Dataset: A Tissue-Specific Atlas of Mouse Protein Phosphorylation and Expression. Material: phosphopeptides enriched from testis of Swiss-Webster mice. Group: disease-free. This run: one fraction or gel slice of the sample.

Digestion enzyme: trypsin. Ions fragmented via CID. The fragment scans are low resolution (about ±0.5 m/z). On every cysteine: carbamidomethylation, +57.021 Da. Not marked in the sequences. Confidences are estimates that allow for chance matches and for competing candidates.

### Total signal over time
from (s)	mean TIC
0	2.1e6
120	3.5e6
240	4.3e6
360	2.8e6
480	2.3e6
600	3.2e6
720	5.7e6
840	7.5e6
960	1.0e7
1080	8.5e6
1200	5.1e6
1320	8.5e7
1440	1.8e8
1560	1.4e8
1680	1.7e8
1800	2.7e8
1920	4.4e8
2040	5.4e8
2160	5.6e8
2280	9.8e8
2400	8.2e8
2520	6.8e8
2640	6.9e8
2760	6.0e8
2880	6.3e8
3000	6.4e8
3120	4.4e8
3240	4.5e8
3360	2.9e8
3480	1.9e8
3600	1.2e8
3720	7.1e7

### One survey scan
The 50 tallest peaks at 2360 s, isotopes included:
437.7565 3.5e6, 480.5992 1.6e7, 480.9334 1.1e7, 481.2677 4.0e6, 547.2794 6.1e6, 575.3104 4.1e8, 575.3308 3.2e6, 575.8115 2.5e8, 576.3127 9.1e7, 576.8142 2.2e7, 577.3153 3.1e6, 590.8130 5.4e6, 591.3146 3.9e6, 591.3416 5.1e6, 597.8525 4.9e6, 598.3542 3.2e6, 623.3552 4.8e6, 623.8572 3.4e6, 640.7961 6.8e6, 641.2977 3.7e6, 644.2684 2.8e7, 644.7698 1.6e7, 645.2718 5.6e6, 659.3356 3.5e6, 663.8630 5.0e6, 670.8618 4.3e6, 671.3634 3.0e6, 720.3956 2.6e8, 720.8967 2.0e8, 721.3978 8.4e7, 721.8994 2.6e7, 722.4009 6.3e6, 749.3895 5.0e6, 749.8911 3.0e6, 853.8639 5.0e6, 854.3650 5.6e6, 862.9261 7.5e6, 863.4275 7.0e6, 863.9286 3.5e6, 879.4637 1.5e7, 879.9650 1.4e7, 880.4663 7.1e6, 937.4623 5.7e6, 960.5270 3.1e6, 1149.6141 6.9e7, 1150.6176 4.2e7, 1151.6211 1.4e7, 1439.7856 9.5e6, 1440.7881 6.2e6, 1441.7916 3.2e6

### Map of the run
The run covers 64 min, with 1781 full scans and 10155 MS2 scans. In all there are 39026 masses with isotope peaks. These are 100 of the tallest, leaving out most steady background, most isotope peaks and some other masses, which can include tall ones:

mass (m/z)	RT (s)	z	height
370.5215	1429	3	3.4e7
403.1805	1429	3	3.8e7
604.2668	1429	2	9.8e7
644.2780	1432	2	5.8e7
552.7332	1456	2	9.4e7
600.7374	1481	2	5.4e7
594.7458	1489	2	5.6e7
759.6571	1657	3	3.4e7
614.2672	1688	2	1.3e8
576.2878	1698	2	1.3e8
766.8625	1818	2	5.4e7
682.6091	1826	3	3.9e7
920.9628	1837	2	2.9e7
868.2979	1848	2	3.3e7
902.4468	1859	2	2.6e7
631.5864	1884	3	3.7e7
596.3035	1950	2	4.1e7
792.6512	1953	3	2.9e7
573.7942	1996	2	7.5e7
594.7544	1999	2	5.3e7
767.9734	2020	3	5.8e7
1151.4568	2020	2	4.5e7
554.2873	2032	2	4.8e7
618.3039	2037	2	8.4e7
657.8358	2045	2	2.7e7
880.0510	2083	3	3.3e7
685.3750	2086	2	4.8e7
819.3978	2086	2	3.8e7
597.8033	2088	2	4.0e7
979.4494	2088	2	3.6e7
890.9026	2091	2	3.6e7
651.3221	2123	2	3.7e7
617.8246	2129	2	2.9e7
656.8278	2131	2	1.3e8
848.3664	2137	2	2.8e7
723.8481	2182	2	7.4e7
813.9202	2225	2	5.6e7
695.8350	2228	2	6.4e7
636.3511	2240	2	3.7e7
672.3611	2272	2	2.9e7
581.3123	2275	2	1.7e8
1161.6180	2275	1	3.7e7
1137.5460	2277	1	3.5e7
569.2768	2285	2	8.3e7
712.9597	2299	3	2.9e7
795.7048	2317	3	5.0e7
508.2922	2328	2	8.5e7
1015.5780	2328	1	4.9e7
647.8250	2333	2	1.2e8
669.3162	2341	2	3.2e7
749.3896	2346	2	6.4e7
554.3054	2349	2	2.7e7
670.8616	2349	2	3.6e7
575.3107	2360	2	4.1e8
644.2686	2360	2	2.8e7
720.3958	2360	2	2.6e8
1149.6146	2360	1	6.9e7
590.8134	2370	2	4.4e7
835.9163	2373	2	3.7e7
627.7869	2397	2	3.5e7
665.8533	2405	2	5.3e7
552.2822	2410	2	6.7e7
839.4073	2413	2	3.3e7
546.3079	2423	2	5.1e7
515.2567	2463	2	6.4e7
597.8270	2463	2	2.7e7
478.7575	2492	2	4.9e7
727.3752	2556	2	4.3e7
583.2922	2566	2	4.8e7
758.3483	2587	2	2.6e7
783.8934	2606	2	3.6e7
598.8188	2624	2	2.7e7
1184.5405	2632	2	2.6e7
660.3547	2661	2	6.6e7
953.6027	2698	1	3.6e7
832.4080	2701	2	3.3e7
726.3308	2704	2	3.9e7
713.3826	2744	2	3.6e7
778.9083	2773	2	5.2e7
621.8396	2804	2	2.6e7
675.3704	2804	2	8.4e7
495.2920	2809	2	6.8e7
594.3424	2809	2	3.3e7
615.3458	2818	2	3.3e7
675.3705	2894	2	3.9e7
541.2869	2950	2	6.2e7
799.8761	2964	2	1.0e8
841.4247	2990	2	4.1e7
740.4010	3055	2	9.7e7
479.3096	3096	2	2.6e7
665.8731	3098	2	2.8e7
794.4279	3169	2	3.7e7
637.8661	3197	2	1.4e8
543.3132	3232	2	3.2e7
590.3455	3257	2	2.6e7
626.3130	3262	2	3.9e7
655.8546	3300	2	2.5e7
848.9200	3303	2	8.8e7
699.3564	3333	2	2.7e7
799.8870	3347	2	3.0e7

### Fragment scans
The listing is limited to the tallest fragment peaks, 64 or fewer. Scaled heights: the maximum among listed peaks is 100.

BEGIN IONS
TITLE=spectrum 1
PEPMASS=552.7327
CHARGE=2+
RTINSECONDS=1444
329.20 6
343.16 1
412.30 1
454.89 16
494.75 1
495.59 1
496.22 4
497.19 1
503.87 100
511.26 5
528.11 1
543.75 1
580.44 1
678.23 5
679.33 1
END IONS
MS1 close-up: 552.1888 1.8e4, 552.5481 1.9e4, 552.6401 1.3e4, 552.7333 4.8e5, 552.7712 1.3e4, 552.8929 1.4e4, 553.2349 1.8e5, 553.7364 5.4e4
Suggested sequence: SRVS(ph)VS(ph)PGR
Confidence: more likely than not
Lower-ranked matches: S(ph)RVSVS(ph)PGR, less likely
Source protein: Serine/arginine repetitive matrix protein 1 (Srrm1, Q52KI8)
Assigned peaks for the leading candidate: {"y(3)": 329.20, "b(4)-H3PO4": 412.30, "y(4)": 496.22, "p-H3PO4^2+": 503.87, "b(5)-H3PO4": 511.26, "b(6)-H3PO4": 678.23, "b(6)-H3PO4 13C": 679.33}

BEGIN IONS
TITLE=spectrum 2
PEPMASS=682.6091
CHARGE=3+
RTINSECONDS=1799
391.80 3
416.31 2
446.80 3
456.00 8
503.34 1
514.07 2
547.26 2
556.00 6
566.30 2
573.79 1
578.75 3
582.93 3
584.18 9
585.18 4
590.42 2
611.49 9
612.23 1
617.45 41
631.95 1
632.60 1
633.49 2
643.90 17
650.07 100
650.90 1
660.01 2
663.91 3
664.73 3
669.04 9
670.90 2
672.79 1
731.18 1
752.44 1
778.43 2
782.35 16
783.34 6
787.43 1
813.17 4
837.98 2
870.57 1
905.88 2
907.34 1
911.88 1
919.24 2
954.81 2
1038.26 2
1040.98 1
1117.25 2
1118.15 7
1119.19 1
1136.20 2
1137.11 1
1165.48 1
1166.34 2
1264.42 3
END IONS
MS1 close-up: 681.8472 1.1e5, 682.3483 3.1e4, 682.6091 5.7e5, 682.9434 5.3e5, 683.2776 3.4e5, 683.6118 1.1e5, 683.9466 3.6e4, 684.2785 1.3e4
Suggested sequence: HAS(ph)S(ph)S(ph)PESLKPTPAPGSR
Confidence: highly likely
Source protein: Serine/arginine repetitive matrix protein 2 (Srrm2, Q8BTI8)
Assigned peaks: {"y(8)^2+": 391.80, "y(9)-H2O^2+": 446.80, "y(9)^2+": 456.00, "y(11)^2+": 556.00, "y(6)": 584.18, "y(6) 13C": 585.18, "y(12)-H2O^2+": 611.49, "p-H3PO4^3+": 650.07, "y(13)^2+": 669.04, "y(8)": 782.35, "y(8) 13C": 783.34, "y(17)-H3PO4^2+": 905.88, "b(9)-H3PO4": 1038.26, "b(9)-H2O": 1118.15, "b(9)-H2O 13C": 1119.19, "b(9)": 1136.20, "b(9) 13C": 1137.11, "b(10)-H3PO4": 1166.34, "b(10)": 1264.42}

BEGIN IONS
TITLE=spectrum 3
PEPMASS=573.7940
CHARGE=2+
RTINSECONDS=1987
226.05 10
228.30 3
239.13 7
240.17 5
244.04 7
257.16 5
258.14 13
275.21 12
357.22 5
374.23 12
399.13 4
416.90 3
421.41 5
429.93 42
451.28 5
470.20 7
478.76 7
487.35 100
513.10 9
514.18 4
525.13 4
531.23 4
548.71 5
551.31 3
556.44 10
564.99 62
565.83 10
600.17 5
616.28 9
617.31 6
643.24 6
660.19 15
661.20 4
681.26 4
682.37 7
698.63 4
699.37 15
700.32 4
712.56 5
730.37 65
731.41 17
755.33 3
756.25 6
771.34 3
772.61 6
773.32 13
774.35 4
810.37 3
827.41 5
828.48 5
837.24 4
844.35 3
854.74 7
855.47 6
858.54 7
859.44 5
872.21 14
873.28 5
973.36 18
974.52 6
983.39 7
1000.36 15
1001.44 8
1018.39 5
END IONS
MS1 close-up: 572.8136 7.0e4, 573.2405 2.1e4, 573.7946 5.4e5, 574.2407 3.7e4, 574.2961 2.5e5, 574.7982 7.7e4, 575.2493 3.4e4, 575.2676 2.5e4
Suggested sequence: (ac)-MDKNELVQK
Confidence: almost certain
Source protein: 14-3-3 protein zeta/delta (Ywhaz, P63101)
Assigned peaks: {"y(2)-NH3": 258.14, "y(2)": 275.21, "y(3)": 374.23, "b(3)-H2O": 399.13, "y(7)^2+": 429.93, "y(4)-NH3": 470.20, "y(4)": 487.35, "b(4)-H2O": 513.10, "b(4)": 531.23, "p-H2O^2+": 564.99, "y(5)": 616.28, "b(5)-NH3": 643.24, "b(5)": 660.19, "b(5) 13C": 661.20, "y(6)": 730.37, "y(6) 13C": 731.41, "b(6)-H2O": 755.33, "b(6)-NH3": 756.25, "b(6)": 773.32, "b(6) 13C": 774.35, "b(7)-NH3": 855.47, "y(7)": 858.54, "y(7) 13C": 859.44, "b(7)": 872.21, "b(7) 13C": 873.28, "y(8)": 973.36, "y(8) 13C": 974.52, "b(8)-NH3": 983.39, "b(8)": 1000.36, "b(8) 13C": 1001.44}

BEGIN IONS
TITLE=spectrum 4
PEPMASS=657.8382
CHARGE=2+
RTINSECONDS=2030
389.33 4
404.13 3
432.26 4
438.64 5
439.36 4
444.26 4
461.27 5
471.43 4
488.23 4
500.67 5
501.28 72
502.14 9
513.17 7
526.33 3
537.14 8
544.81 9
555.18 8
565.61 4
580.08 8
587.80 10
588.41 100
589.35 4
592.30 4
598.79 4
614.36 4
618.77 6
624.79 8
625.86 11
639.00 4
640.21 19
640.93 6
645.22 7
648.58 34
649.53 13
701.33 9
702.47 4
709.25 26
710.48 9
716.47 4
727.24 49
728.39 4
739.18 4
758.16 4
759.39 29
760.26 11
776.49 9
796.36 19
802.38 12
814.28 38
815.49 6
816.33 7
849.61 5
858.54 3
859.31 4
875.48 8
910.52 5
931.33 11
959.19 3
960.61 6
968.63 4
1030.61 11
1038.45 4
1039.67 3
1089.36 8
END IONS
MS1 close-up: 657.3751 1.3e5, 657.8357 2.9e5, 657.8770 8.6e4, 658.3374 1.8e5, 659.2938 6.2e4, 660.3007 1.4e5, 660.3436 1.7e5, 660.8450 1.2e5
Suggested sequence: GVQVETISPGDGR
Confidence: almost certain
Source protein: Peptidyl-prolyl cis-trans isomerase FKBP1A (Fkbp1a, P26883)
Assigned peaks: {"y(4)": 404.13, "y(5)": 501.28, "y(5) 13C": 502.14, "b(5)": 513.17, "y(6)": 588.41, "y(6) 13C": 589.35, "b(6)": 614.36, "p-H2O^2+": 648.58, "y(7)": 701.33, "y(7) 13C": 702.47, "b(7)-H2O": 709.25, "b(7)": 727.24, "b(7) 13C": 728.39, "b(8)-H2O": 796.36, "y(8)": 802.38, "b(8)": 814.28, "y(9)": 931.33, "b(10)": 968.63, "y(10)": 1030.61}

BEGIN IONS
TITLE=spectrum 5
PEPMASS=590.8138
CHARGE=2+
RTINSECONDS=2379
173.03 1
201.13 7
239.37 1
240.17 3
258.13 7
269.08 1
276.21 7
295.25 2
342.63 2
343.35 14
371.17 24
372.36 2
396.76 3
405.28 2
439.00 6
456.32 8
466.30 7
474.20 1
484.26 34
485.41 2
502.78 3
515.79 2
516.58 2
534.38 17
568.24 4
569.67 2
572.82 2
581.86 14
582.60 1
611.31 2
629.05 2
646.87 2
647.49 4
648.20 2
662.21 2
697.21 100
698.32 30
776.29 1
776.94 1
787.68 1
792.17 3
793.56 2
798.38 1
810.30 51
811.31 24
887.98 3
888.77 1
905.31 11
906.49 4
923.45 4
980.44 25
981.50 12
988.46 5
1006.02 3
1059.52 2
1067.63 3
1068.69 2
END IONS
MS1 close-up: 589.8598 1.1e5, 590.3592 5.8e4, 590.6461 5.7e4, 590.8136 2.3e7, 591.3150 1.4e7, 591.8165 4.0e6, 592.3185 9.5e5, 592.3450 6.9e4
Suggested sequence: ISGLIYEETR
Confidence: almost certain
Source protein: Histone H4 (H4c1, P62806)
Assigned peaks: {"b(2)": 201.13, "b(3)-H2O": 240.17, "y(2)": 276.21, "a(4)": 343.35, "b(4)": 371.17, "b(4) 13C": 372.36, "y(3)": 405.28, "a(5)": 456.32, "b(5)-H2O": 466.30, "b(5)": 484.26, "b(5) 13C": 485.41, "y(4) or y(9)^2+": 534.38, "p-H2O^2+": 581.86, "b(6)": 647.49, "y(5)": 697.21, "y(5) 13C": 698.32, "y(6)": 810.30, "y(6) 13C": 811.31, "b(8)": 905.31, "y(7)": 923.45, "y(8)": 980.44, "y(8) 13C": 981.50, "b(9)-H2O": 988.46, "y(9)": 1067.63, "y(9) 13C": 1068.69}

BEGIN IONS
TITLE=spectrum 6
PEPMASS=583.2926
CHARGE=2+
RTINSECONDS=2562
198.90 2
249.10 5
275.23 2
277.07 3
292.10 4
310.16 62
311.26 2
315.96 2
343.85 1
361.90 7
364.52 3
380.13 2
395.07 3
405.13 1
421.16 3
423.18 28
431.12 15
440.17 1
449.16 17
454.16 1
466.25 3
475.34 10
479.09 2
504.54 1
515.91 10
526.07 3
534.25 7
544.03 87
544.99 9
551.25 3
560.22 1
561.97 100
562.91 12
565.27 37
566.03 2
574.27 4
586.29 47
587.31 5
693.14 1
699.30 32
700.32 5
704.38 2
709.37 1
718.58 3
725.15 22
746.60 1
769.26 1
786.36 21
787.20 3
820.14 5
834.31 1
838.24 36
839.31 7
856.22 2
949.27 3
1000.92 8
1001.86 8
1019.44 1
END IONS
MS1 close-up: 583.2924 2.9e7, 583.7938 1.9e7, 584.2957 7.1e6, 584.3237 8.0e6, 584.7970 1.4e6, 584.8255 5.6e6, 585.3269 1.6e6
Suggested sequence: ESYSIYIYK
Confidence: almost certain
Source protein: Histone H2B type 1-A (H2bc1, P70696)
Assigned peaks: {"y(2)-H2O": 292.10, "y(2)": 310.16, "y(3)": 423.18, "b(4)-H2O": 449.16, "y(7)^2+": 475.34, "p-H2O^2+": 574.27, "y(4)": 586.29, "y(4) 13C": 587.31, "y(5)": 699.30, "y(5) 13C": 700.32, "b(6)-H2O": 725.15, "y(6)": 786.36, "y(6) 13C": 787.20, "b(7)-H2O": 838.24, "b(7)-H2O 13C": 839.31, "b(7)": 856.22}

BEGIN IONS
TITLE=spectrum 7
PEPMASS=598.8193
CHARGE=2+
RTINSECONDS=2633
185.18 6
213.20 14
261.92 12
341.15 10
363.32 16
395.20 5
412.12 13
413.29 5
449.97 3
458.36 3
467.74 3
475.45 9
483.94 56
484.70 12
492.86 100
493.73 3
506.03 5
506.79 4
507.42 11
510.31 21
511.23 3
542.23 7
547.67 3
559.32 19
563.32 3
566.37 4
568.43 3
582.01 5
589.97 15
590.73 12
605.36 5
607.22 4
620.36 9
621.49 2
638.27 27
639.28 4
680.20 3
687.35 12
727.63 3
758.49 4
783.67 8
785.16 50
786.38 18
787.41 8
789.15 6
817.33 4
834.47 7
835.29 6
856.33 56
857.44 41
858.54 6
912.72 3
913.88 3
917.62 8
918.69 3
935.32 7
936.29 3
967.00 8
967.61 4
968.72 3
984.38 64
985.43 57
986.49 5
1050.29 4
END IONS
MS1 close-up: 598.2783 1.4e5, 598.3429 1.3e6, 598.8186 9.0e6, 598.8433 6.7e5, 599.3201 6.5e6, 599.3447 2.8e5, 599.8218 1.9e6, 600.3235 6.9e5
Suggested sequence: LVQAFQFTDK
Confidence: almost certain
Source protein: Peroxiredoxin-1 (Prdx1, P35700)
Assigned peaks: {"a(2)": 185.18, "b(2)": 213.20, "y(2)": 261.92, "b(3)": 341.15, "y(3)": 363.32, "b(4)-NH3": 395.20, "b(4)": 412.12, "b(4) 13C": 413.29, "y(8)-H2O^2+": 483.94, "y(8)^2+": 492.86, "y(4)": 510.31, "y(4) 13C": 511.23, "b(5)": 559.32, "p-H2O^2+": 589.97, "y(5)-H2O": 620.36, "y(5)-H2O 13C": 621.49, "y(5)": 638.27, "y(5) 13C": 639.28, "b(6)": 687.35, "y(6)": 785.16, "b(7)-NH3": 817.33, "b(7)": 834.47, "y(7)": 856.33, "b(8)-H2O": 917.62, "b(8)-H2O 13C": 918.69, "b(8)": 935.32, "b(8) 13C": 936.29, "y(8)": 984.38}

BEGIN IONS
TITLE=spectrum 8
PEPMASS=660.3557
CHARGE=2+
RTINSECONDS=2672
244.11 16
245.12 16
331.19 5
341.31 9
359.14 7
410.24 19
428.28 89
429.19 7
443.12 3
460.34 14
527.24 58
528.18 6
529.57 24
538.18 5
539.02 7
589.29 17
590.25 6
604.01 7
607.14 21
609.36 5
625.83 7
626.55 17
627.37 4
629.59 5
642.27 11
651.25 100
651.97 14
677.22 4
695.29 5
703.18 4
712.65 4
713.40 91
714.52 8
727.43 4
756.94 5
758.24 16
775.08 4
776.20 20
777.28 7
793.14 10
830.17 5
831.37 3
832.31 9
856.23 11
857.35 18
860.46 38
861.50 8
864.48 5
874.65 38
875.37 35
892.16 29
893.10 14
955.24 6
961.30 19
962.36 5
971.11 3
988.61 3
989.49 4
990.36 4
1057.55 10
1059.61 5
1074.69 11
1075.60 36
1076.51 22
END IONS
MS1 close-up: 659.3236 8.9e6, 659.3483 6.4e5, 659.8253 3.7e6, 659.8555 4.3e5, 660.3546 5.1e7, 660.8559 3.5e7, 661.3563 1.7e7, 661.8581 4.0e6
Suggested sequence: IMNTFSVVPSPK
Confidence: almost certain
Source protein: Tubulin beta-5 chain (Tubb5, P99024) (or a close relative)
Assigned peaks: {"y(2)": 244.11, "b(2)": 245.12, "b(3)-H2O": 341.31, "b(3)": 359.14, "y(4)-H2O": 410.24, "y(4)": 428.28, "y(4) 13C": 429.19, "b(4)-NH3": 443.12, "b(4)": 460.34, "y(5)": 527.24, "y(5) 13C": 528.18, "b(5)-H2O": 589.29, "y(11)^2+": 604.01, "b(5)": 607.14, "y(6)-NH3": 609.36, "y(6)": 626.55, "y(6) 13C": 627.37, "p-H2O^2+": 651.25, "b(6)-NH3": 677.22, "y(7)-H2O": 695.29, "y(7)": 713.40, "y(7) 13C": 714.52, "b(7)-NH3": 776.20, "b(7)-NH3 13C": 777.28, "b(7)": 793.14, "y(8)": 860.46, "y(8) 13C": 861.50, "a(8)": 864.48, "b(8)-NH3": 875.37, "b(9)": 989.49, "y(10)-H2O": 1057.55, "b(10)-NH3": 1059.61, "y(10)": 1075.60}

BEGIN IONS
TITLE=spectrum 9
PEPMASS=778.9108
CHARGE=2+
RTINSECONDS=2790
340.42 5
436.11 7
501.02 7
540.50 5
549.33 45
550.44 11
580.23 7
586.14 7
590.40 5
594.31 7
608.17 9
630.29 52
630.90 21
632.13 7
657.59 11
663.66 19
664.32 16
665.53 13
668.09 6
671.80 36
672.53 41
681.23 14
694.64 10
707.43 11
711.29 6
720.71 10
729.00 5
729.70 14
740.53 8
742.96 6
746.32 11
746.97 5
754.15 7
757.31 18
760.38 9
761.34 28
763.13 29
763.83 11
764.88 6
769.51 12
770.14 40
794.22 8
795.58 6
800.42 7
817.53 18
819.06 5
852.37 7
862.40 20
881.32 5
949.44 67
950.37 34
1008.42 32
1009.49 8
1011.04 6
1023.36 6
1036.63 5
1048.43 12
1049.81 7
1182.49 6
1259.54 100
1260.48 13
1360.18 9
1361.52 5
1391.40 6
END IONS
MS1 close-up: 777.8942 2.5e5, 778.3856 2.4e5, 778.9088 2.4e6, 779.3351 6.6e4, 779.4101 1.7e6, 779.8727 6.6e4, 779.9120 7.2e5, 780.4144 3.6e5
Suggested sequence: VPTPNVSVVDLTCR
Confidence: almost certain
Source protein: Glyceraldehyde-3-phosphate dehydrogenase (Gapdh, P16858) (or a close relative)
Assigned peaks: {"y(3)": 436.11, "y(4)": 549.33, "y(4) 13C": 550.44, "a(6)": 580.23, "b(6)-H2O": 590.40, "b(6)": 608.17, "y(11)^2+": 630.29, "y(5)": 664.32, "y(12)-H2O^2+": 671.80, "y(12)^2+": 681.23, "y(13)^2+": 729.70, "y(6)-NH3": 746.32, "y(6)": 763.13, "p-H2O^2+": 770.14, "b(8)": 794.22, "y(7)": 862.40, "y(8)": 949.44, "y(8) 13C": 950.37, "b(10)": 1008.42, "b(10) 13C": 1009.49, "y(9)": 1048.43, "y(11)": 1259.54, "y(11) 13C": 1260.48}

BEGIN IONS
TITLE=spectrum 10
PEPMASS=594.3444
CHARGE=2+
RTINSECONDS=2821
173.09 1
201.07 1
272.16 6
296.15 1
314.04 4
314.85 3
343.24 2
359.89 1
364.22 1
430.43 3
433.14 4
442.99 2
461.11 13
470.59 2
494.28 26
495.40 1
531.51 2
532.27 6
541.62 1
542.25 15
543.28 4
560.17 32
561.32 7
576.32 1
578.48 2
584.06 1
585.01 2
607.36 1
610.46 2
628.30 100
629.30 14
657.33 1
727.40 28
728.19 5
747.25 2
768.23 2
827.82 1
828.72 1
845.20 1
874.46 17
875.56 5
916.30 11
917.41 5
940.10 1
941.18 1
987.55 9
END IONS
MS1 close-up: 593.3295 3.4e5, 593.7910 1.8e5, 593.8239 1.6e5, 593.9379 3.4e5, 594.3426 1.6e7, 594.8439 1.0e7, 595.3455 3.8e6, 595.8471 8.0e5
Suggested sequence: SILFVPTSAPR
Confidence: almost certain
Source protein: Endoplasmin (Hsp90b1, P08113)
Assigned peaks: {"y(2)": 272.16, "b(3)": 314.04, "y(3)": 343.24, "y(4)": 430.43, "a(4)": 433.14, "b(4)": 461.11, "y(9)^2+": 494.28, "a(5)": 532.27, "b(5)-H2O": 542.25, "b(5)-H2O 13C": 543.28, "b(5)": 560.17, "b(5) 13C": 561.32, "y(6)-H2O": 610.46, "y(6)": 628.30, "y(6) 13C": 629.30, "y(7)": 727.40, "y(8)": 874.46, "y(8) 13C": 875.56, "b(9)": 916.30, "b(9) 13C": 917.41, "y(9)": 987.55}

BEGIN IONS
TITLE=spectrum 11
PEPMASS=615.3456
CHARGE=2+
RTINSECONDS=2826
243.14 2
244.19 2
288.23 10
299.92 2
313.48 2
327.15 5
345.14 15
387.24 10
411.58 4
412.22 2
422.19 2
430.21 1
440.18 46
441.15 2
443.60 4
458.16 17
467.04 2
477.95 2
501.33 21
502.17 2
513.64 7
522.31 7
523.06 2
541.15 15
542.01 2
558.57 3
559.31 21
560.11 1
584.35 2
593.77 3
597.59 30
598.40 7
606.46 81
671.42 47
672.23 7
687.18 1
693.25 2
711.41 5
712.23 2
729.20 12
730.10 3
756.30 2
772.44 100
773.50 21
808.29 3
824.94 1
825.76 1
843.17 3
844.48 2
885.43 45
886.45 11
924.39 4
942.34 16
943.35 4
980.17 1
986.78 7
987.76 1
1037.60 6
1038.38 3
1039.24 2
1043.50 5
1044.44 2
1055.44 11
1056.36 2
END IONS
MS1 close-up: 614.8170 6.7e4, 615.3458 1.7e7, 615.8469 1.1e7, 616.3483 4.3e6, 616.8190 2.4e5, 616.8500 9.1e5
Suggested sequence: DAGTITGLNVLR
Confidence: almost certain
Source protein: Heat shock-related 70 kDa protein 2 (Hspa2, P17156)
Assigned peaks: {"b(3)": 244.19, "y(2)": 288.23, "b(4)-H2O": 327.15, "b(4)": 345.14, "y(3)": 387.24, "b(5)-H2O": 440.18, "b(5)-H2O 13C": 441.15, "b(5)": 458.16, "y(4)": 501.33, "y(4) 13C": 502.17, "y(10)^2+": 522.31, "b(6)-H2O": 541.15, "b(6)-H2O 13C": 542.01, "b(6)": 559.31, "p-H2O^2+": 606.46, "y(6)": 671.42, "y(6) 13C": 672.23, "b(8)-H2O": 711.41, "b(8)-H2O 13C": 712.23, "b(8)": 729.20, "b(8) 13C": 730.10, "y(7)": 772.44, "y(7) 13C": 773.50, "y(8)": 885.43, "y(8) 13C": 886.45, "b(10)-H2O": 924.39, "b(10)": 942.34, "b(10) 13C": 943.35, "b(11)-H2O": 1037.60, "y(10)": 1043.50, "y(10) 13C": 1044.44, "b(11)": 1055.44, "b(11) 13C": 1056.36}

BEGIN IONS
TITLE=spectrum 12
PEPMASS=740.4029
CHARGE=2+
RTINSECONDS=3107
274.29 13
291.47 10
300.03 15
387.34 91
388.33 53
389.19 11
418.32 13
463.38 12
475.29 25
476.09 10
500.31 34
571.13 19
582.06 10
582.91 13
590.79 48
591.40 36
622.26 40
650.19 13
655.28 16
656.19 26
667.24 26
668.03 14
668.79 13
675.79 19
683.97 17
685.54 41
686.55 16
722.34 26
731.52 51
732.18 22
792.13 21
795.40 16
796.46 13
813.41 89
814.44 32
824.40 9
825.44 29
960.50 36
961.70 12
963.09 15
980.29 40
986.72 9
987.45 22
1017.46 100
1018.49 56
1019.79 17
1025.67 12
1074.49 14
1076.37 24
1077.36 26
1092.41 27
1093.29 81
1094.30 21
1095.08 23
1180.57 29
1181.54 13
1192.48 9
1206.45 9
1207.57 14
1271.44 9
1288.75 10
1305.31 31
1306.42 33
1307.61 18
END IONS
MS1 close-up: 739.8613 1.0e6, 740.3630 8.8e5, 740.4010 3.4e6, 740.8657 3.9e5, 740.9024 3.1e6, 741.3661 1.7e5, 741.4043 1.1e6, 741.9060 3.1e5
Suggested sequence: LGEYGFQNAILVR
Confidence: highly likely
Lower-ranked matches: LGEYGFQNALIVR, less likely
Source protein: Albumin (Alb, P07724)
Assigned peaks for the leading candidate: {"y(2)": 274.29, "b(3)": 300.03, "y(3)": 387.34, "b(4)": 463.38, "y(4)": 500.31, "y(5)": 571.13, "y(10)^2+": 590.79, "y(11)^2+": 655.28, "b(6)": 667.24, "y(12)^2+": 683.97, "y(6)": 685.54, "y(6) 13C": 686.55, "p-H2O^2+": 731.52, "b(7)": 795.40, "y(7)": 813.41, "y(7) 13C": 814.44, "y(8)": 960.50, "y(8) 13C": 961.70, "b(9)": 980.29, "y(9)": 1017.46, "y(9) 13C": 1018.49, "b(10)-NH3": 1076.37, "b(10)": 1093.29, "b(10) 13C": 1094.30, "y(10)": 1180.57, "y(10) 13C": 1181.54, "b(11)": 1206.45}

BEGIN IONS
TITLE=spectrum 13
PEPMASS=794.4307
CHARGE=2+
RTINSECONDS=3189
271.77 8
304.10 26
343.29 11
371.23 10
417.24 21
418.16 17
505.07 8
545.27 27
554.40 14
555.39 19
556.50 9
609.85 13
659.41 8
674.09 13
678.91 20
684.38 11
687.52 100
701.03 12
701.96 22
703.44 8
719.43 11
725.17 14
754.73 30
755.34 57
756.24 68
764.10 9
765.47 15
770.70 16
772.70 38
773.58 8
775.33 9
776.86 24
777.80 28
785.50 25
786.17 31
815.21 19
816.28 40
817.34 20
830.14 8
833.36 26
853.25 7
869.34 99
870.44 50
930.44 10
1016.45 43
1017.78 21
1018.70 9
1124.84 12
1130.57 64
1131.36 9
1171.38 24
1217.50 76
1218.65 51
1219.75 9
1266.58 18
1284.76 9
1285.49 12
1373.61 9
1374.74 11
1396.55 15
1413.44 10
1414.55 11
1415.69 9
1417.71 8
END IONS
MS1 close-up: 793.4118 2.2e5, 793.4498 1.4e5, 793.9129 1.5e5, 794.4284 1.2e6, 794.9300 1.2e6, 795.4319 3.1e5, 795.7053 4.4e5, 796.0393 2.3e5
Suggested sequence: TIGVSNFNPLQIER
Confidence: almost certain
Source protein: Aldo-keto reductase family 1 member B1 (Akr1b1, P45376)
Assigned peaks: {"y(2)": 304.10, "b(4)": 371.23, "y(3)": 417.24, "y(4)": 545.27, "y(12)^2+": 687.52, "b(7)": 719.43, "y(6)": 755.34, "p-H2O^2+": 785.50, "p-NH3^2+": 786.17, "b(8)-NH3": 816.28, "b(8)-NH3 13C": 817.34, "b(8)": 833.36, "y(7)": 869.34, "y(7) 13C": 870.44, "b(9)": 930.44, "y(8)": 1016.45, "y(9)": 1130.57, "y(10)": 1217.50, "y(10) 13C": 1218.65, "b(12)-H2O": 1266.58, "b(12)": 1284.76, "y(12)": 1373.61, "b(13)-NH3": 1396.55}

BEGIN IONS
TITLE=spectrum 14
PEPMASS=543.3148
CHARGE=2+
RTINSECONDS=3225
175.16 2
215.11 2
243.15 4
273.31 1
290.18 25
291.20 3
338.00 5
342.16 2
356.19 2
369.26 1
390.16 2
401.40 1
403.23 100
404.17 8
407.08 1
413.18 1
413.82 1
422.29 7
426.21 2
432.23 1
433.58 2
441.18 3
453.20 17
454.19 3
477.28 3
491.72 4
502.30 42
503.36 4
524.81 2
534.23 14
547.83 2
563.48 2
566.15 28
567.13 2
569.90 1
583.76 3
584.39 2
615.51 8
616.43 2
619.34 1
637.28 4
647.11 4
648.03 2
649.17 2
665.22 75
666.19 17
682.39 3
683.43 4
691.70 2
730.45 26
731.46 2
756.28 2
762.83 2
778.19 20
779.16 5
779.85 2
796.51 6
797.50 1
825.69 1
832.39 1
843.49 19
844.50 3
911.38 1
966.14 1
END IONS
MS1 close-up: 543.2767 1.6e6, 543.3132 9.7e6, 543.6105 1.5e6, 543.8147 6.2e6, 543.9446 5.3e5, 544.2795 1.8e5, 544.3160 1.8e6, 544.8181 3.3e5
Suggested sequence: EIIDLVLDR
Confidence: almost certain
Source protein: Tubulin alpha-1A chain (Tuba1a, P68369) (or a close relative)
Assigned peaks: {"y(1)": 175.16, "a(2)": 215.11, "b(2)": 243.15, "y(2)": 290.18, "y(3)": 403.23, "y(3) 13C": 404.17, "y(7)^2+": 422.29, "b(4)-H2O": 453.20, "b(4)-H2O 13C": 454.19, "y(4)": 502.30, "y(4) 13C": 503.36, "p-H2O^2+": 534.23, "b(5)": 584.39, "y(5)": 615.51, "y(5) 13C": 616.43, "b(6)": 683.43, "y(6)": 730.45, "y(6) 13C": 731.46, "b(7)": 796.51, "b(7) 13C": 797.50, "y(7)": 843.49, "y(7) 13C": 844.50}

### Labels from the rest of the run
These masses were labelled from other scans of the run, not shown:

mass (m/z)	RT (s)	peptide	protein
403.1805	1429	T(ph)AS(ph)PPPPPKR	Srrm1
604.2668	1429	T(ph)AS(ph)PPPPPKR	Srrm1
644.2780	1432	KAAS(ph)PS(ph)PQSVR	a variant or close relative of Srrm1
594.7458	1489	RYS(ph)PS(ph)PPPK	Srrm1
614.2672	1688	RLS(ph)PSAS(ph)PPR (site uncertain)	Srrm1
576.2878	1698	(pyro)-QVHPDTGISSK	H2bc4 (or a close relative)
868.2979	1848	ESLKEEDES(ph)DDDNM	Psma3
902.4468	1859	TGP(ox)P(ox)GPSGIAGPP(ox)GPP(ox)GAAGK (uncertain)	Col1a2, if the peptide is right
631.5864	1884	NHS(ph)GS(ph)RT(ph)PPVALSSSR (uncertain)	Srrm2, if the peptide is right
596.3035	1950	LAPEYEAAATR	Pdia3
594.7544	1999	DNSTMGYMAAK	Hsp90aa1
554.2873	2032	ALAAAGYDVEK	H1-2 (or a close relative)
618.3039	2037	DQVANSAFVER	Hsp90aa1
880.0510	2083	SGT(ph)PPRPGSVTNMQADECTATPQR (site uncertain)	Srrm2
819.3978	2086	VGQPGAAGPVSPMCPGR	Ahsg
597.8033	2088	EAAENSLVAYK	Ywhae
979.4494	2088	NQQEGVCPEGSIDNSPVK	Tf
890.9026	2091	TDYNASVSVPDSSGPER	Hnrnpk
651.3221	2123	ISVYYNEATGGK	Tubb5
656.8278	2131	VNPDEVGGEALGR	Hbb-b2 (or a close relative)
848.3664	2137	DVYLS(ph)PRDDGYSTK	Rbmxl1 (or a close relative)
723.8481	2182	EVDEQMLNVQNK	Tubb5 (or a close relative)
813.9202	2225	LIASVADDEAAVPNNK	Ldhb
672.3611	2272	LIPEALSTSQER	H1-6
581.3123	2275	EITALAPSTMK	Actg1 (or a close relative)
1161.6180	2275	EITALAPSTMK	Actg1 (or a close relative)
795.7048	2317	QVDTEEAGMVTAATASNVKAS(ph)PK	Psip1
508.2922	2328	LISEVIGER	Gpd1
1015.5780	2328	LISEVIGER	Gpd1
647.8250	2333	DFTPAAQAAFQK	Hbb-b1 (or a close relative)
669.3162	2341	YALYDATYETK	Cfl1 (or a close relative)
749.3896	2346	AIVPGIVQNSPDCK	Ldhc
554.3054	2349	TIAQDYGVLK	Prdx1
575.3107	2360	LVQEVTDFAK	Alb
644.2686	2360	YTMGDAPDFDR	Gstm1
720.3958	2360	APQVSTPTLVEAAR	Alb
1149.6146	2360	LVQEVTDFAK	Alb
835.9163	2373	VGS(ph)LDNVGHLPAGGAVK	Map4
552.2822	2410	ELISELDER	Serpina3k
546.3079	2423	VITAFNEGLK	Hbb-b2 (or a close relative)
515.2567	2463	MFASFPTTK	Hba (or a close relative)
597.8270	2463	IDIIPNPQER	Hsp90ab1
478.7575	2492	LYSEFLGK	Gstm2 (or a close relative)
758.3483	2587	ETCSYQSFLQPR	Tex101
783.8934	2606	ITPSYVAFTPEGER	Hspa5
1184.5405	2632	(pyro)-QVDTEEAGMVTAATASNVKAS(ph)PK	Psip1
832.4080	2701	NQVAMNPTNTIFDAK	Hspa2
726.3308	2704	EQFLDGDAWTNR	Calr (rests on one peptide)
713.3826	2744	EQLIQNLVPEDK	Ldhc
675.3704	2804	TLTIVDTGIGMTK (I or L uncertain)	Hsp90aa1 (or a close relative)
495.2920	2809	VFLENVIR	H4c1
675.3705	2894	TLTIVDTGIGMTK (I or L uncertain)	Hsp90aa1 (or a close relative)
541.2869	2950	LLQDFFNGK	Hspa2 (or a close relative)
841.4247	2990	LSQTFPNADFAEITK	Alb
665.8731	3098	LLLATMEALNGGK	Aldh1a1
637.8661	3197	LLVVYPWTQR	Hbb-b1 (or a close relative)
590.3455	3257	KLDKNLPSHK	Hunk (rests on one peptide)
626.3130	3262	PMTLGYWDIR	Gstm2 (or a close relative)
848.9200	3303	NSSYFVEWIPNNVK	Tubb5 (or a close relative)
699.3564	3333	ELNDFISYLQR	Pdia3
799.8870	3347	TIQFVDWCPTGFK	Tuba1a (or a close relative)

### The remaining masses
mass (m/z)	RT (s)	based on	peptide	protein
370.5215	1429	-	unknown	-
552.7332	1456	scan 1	SRVS(ph)VS(ph)PGR (site uncertain)	Srrm1
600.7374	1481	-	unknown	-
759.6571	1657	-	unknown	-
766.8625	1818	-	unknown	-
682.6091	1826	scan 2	HAS(ph)S(ph)S(ph)PESLKPTPAPGSR	Srrm2
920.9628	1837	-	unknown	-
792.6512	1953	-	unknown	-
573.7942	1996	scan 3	(ac)-MDKNELVQK	Ywhaz
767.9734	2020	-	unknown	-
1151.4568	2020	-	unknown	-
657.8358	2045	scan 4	GVQVETISPGDGR	Fkbp1a
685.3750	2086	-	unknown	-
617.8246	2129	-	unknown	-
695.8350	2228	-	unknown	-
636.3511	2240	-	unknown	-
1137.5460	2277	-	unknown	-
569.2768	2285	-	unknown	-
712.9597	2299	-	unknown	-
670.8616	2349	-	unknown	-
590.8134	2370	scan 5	ISGLIYEETR	H4c1
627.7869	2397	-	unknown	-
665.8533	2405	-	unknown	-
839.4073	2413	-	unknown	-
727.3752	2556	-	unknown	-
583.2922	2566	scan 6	ESYSIYIYK	H2bc1
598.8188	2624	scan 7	LVQAFQFTDK	Prdx1
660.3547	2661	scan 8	IMNTFSVVPSPK	Tubb5 (or a close relative)
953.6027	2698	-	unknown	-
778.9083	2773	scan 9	VPTPNVSVVDLTCR	Gapdh (or a close relative)
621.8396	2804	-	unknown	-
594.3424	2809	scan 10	SILFVPTSAPR	Hsp90b1
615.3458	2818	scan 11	DAGTITGLNVLR	Hspa2
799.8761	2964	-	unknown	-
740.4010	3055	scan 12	LGEYGFQNAILVR	Alb
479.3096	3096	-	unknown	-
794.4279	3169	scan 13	TIGVSNFNPLQIER	Akr1b1
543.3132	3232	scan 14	EIIDLVLDR	Tuba1a (or a close relative)
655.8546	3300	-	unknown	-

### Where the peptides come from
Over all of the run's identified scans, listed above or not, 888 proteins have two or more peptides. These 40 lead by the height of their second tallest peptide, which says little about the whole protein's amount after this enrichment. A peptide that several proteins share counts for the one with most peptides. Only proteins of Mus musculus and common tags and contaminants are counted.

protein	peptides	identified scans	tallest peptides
Albumin (Alb, P07724)	15	35	4.1e8 2.6e8 9.7e7
Actin, cytoplasmic 2 (Actg1, P63260)	12	25	1.7e8 1.4e8 2.8e7
Histone H2B type 1-C/E/G (H2bc4, Q6ZWY9) (or a close relative)	3	12	3.1e8 1.3e8 1.0e7
Heat shock protein HSP 90-alpha (Hsp90aa1, P07901)	11	22	1.5e8 1.2e8 8.4e7
Hemoglobin subunit beta-1 (Hbb-b1, P02088)	7	11	1.4e8 1.2e8 1.2e7
Serine/arginine repetitive matrix protein 1 (Srrm1, Q52KI8)	13	44	1.3e8 9.8e7 9.4e7
Tubulin beta-5 chain (Tubb5, P99024)	12	23	8.8e7 7.4e7 6.6e7
Heat shock-related 70 kDa protein 2 (Hspa2, P17156)	14	24	1.1e8 6.2e7 3.3e7
Glyceraldehyde-3-phosphate dehydrogenase (Gapdh, P16858)	6	14	8.6e7 5.2e7 2.0e7
Hemoglobin subunit beta-2 (Hbb-b2, P02089)	3	3	1.3e8 5.1e7 1.1e6
Histone H4 (H4c1, P62806)	4	6	6.8e7 4.4e7 3.1e6
Glutathione S-transferase Mu 2 (Gstm2, P15626)	5	6	4.9e7 3.9e7 2.0e7
Serine/arginine repetitive matrix protein 2 (Srrm2, Q8BTI8)	19	60	3.9e7 3.7e7 3.3e7
Endoplasmic reticulum chaperone BiP (Hspa5, P20029)	10	16	3.8e7 3.6e7 2.4e7
L-lactate dehydrogenase C chain (Ldhc, P00342)	6	14	6.4e7 3.6e7 1.9e7
Endoplasmin (Hsp90b1, P08113)	7	9	3.3e7 3.2e7 1.2e7
Tubulin alpha-1A chain (Tuba1a, P68369) (or a close relative)	13	23	3.2e7 3.0e7 5.6e6
ATP synthase F(1) complex catalytic subunit beta, mitochondrial (Atp5f1b, P56480)	7	11	3.4e7 2.8e7 2.1e7
Glutathione S-transferase Mu 1 (Gstm1, P10649)	7	10	2.8e7 2.8e7 3.0e6
Protein disulfide-isomerase A3 (Pdia3, P27773)	13	15	4.1e7 2.7e7 2.2e7
Peroxiredoxin-1 (Prdx1, P35700)	6	9	2.7e7 2.7e7 1.8e7
Heat shock cognate 71 kDa protein (Hspa8, P63017)	8	10	3.9e7 2.6e7 6.2e6
Peptidyl-prolyl cis-trans isomerase A (Ppia, P17742)	7	14	1.0e8 2.5e7 2.5e7
Testis-expressed protein 101 (Tex101, Q9JMI7)	4	9	2.6e7 2.5e7 8.2e6
Aldo-keto reductase family 1 member B1 (Akr1b1, P45376)	2	4	3.7e7 2.5e7
Serotransferrin (Tf, Q921I1)	14	18	3.6e7 2.3e7 1.8e7
L-lactate dehydrogenase B chain (Ldhb, P16125)	3	3	5.6e7 2.3e7 4.5e6
Malate dehydrogenase, mitochondrial (Mdh2, P08249)	10	14	2.0e7 2.0e7 1.8e7
Heterogeneous nuclear ribonucleoprotein K (Hnrnpk, P61979)	7	12	3.6e7 2.0e7 7.9e6
10 kDa heat shock protein, mitochondrial (Hspe1, Q64433)	3	4	2.0e7 2.0e7 1.7e7
Histone H1.2 (H1-2, P15864)	4	5	4.8e7 1.9e7 5.2e6
Myosin light polypeptide 6 (Myl6, Q60605)	3	4	2.0e7 1.8e7 6.7e5
Transitional endoplasmic reticulum ATPase (Vcp, Q01853)	15	19	2.0e7 1.7e7 1.7e7
Vimentin (Vim, P20152)	10	12	1.9e7 1.7e7 7.8e6
Pyruvate kinase PKM (Pkm, P52480)	7	8	2.3e7 1.6e7 1.6e7
Heterogeneous nuclear ribonucleoprotein A/B (Hnrnpab, Q99020)	4	4	2.0e7 1.6e7 2.0e6
Pyruvate dehydrogenase E1 component subunit beta, mitochondrial (Pdhb, Q9D051)	4	4	1.7e7 1.6e7 1.1e7
Probable ATP-dependent RNA helicase DDX5 (Ddx5, Q61656)	12	14	1.6e7 1.5e7 8.2e6
Protein disulfide-isomerase A6 (Pdia6, Q922R8)	8	12	2.1e7 1.5e7 1.2e7
ATP synthase F(1) complex subunit alpha, mitochondrial (Atp5f1a, Q03265)	8	12	1.6e7 1.5e7 1.3e7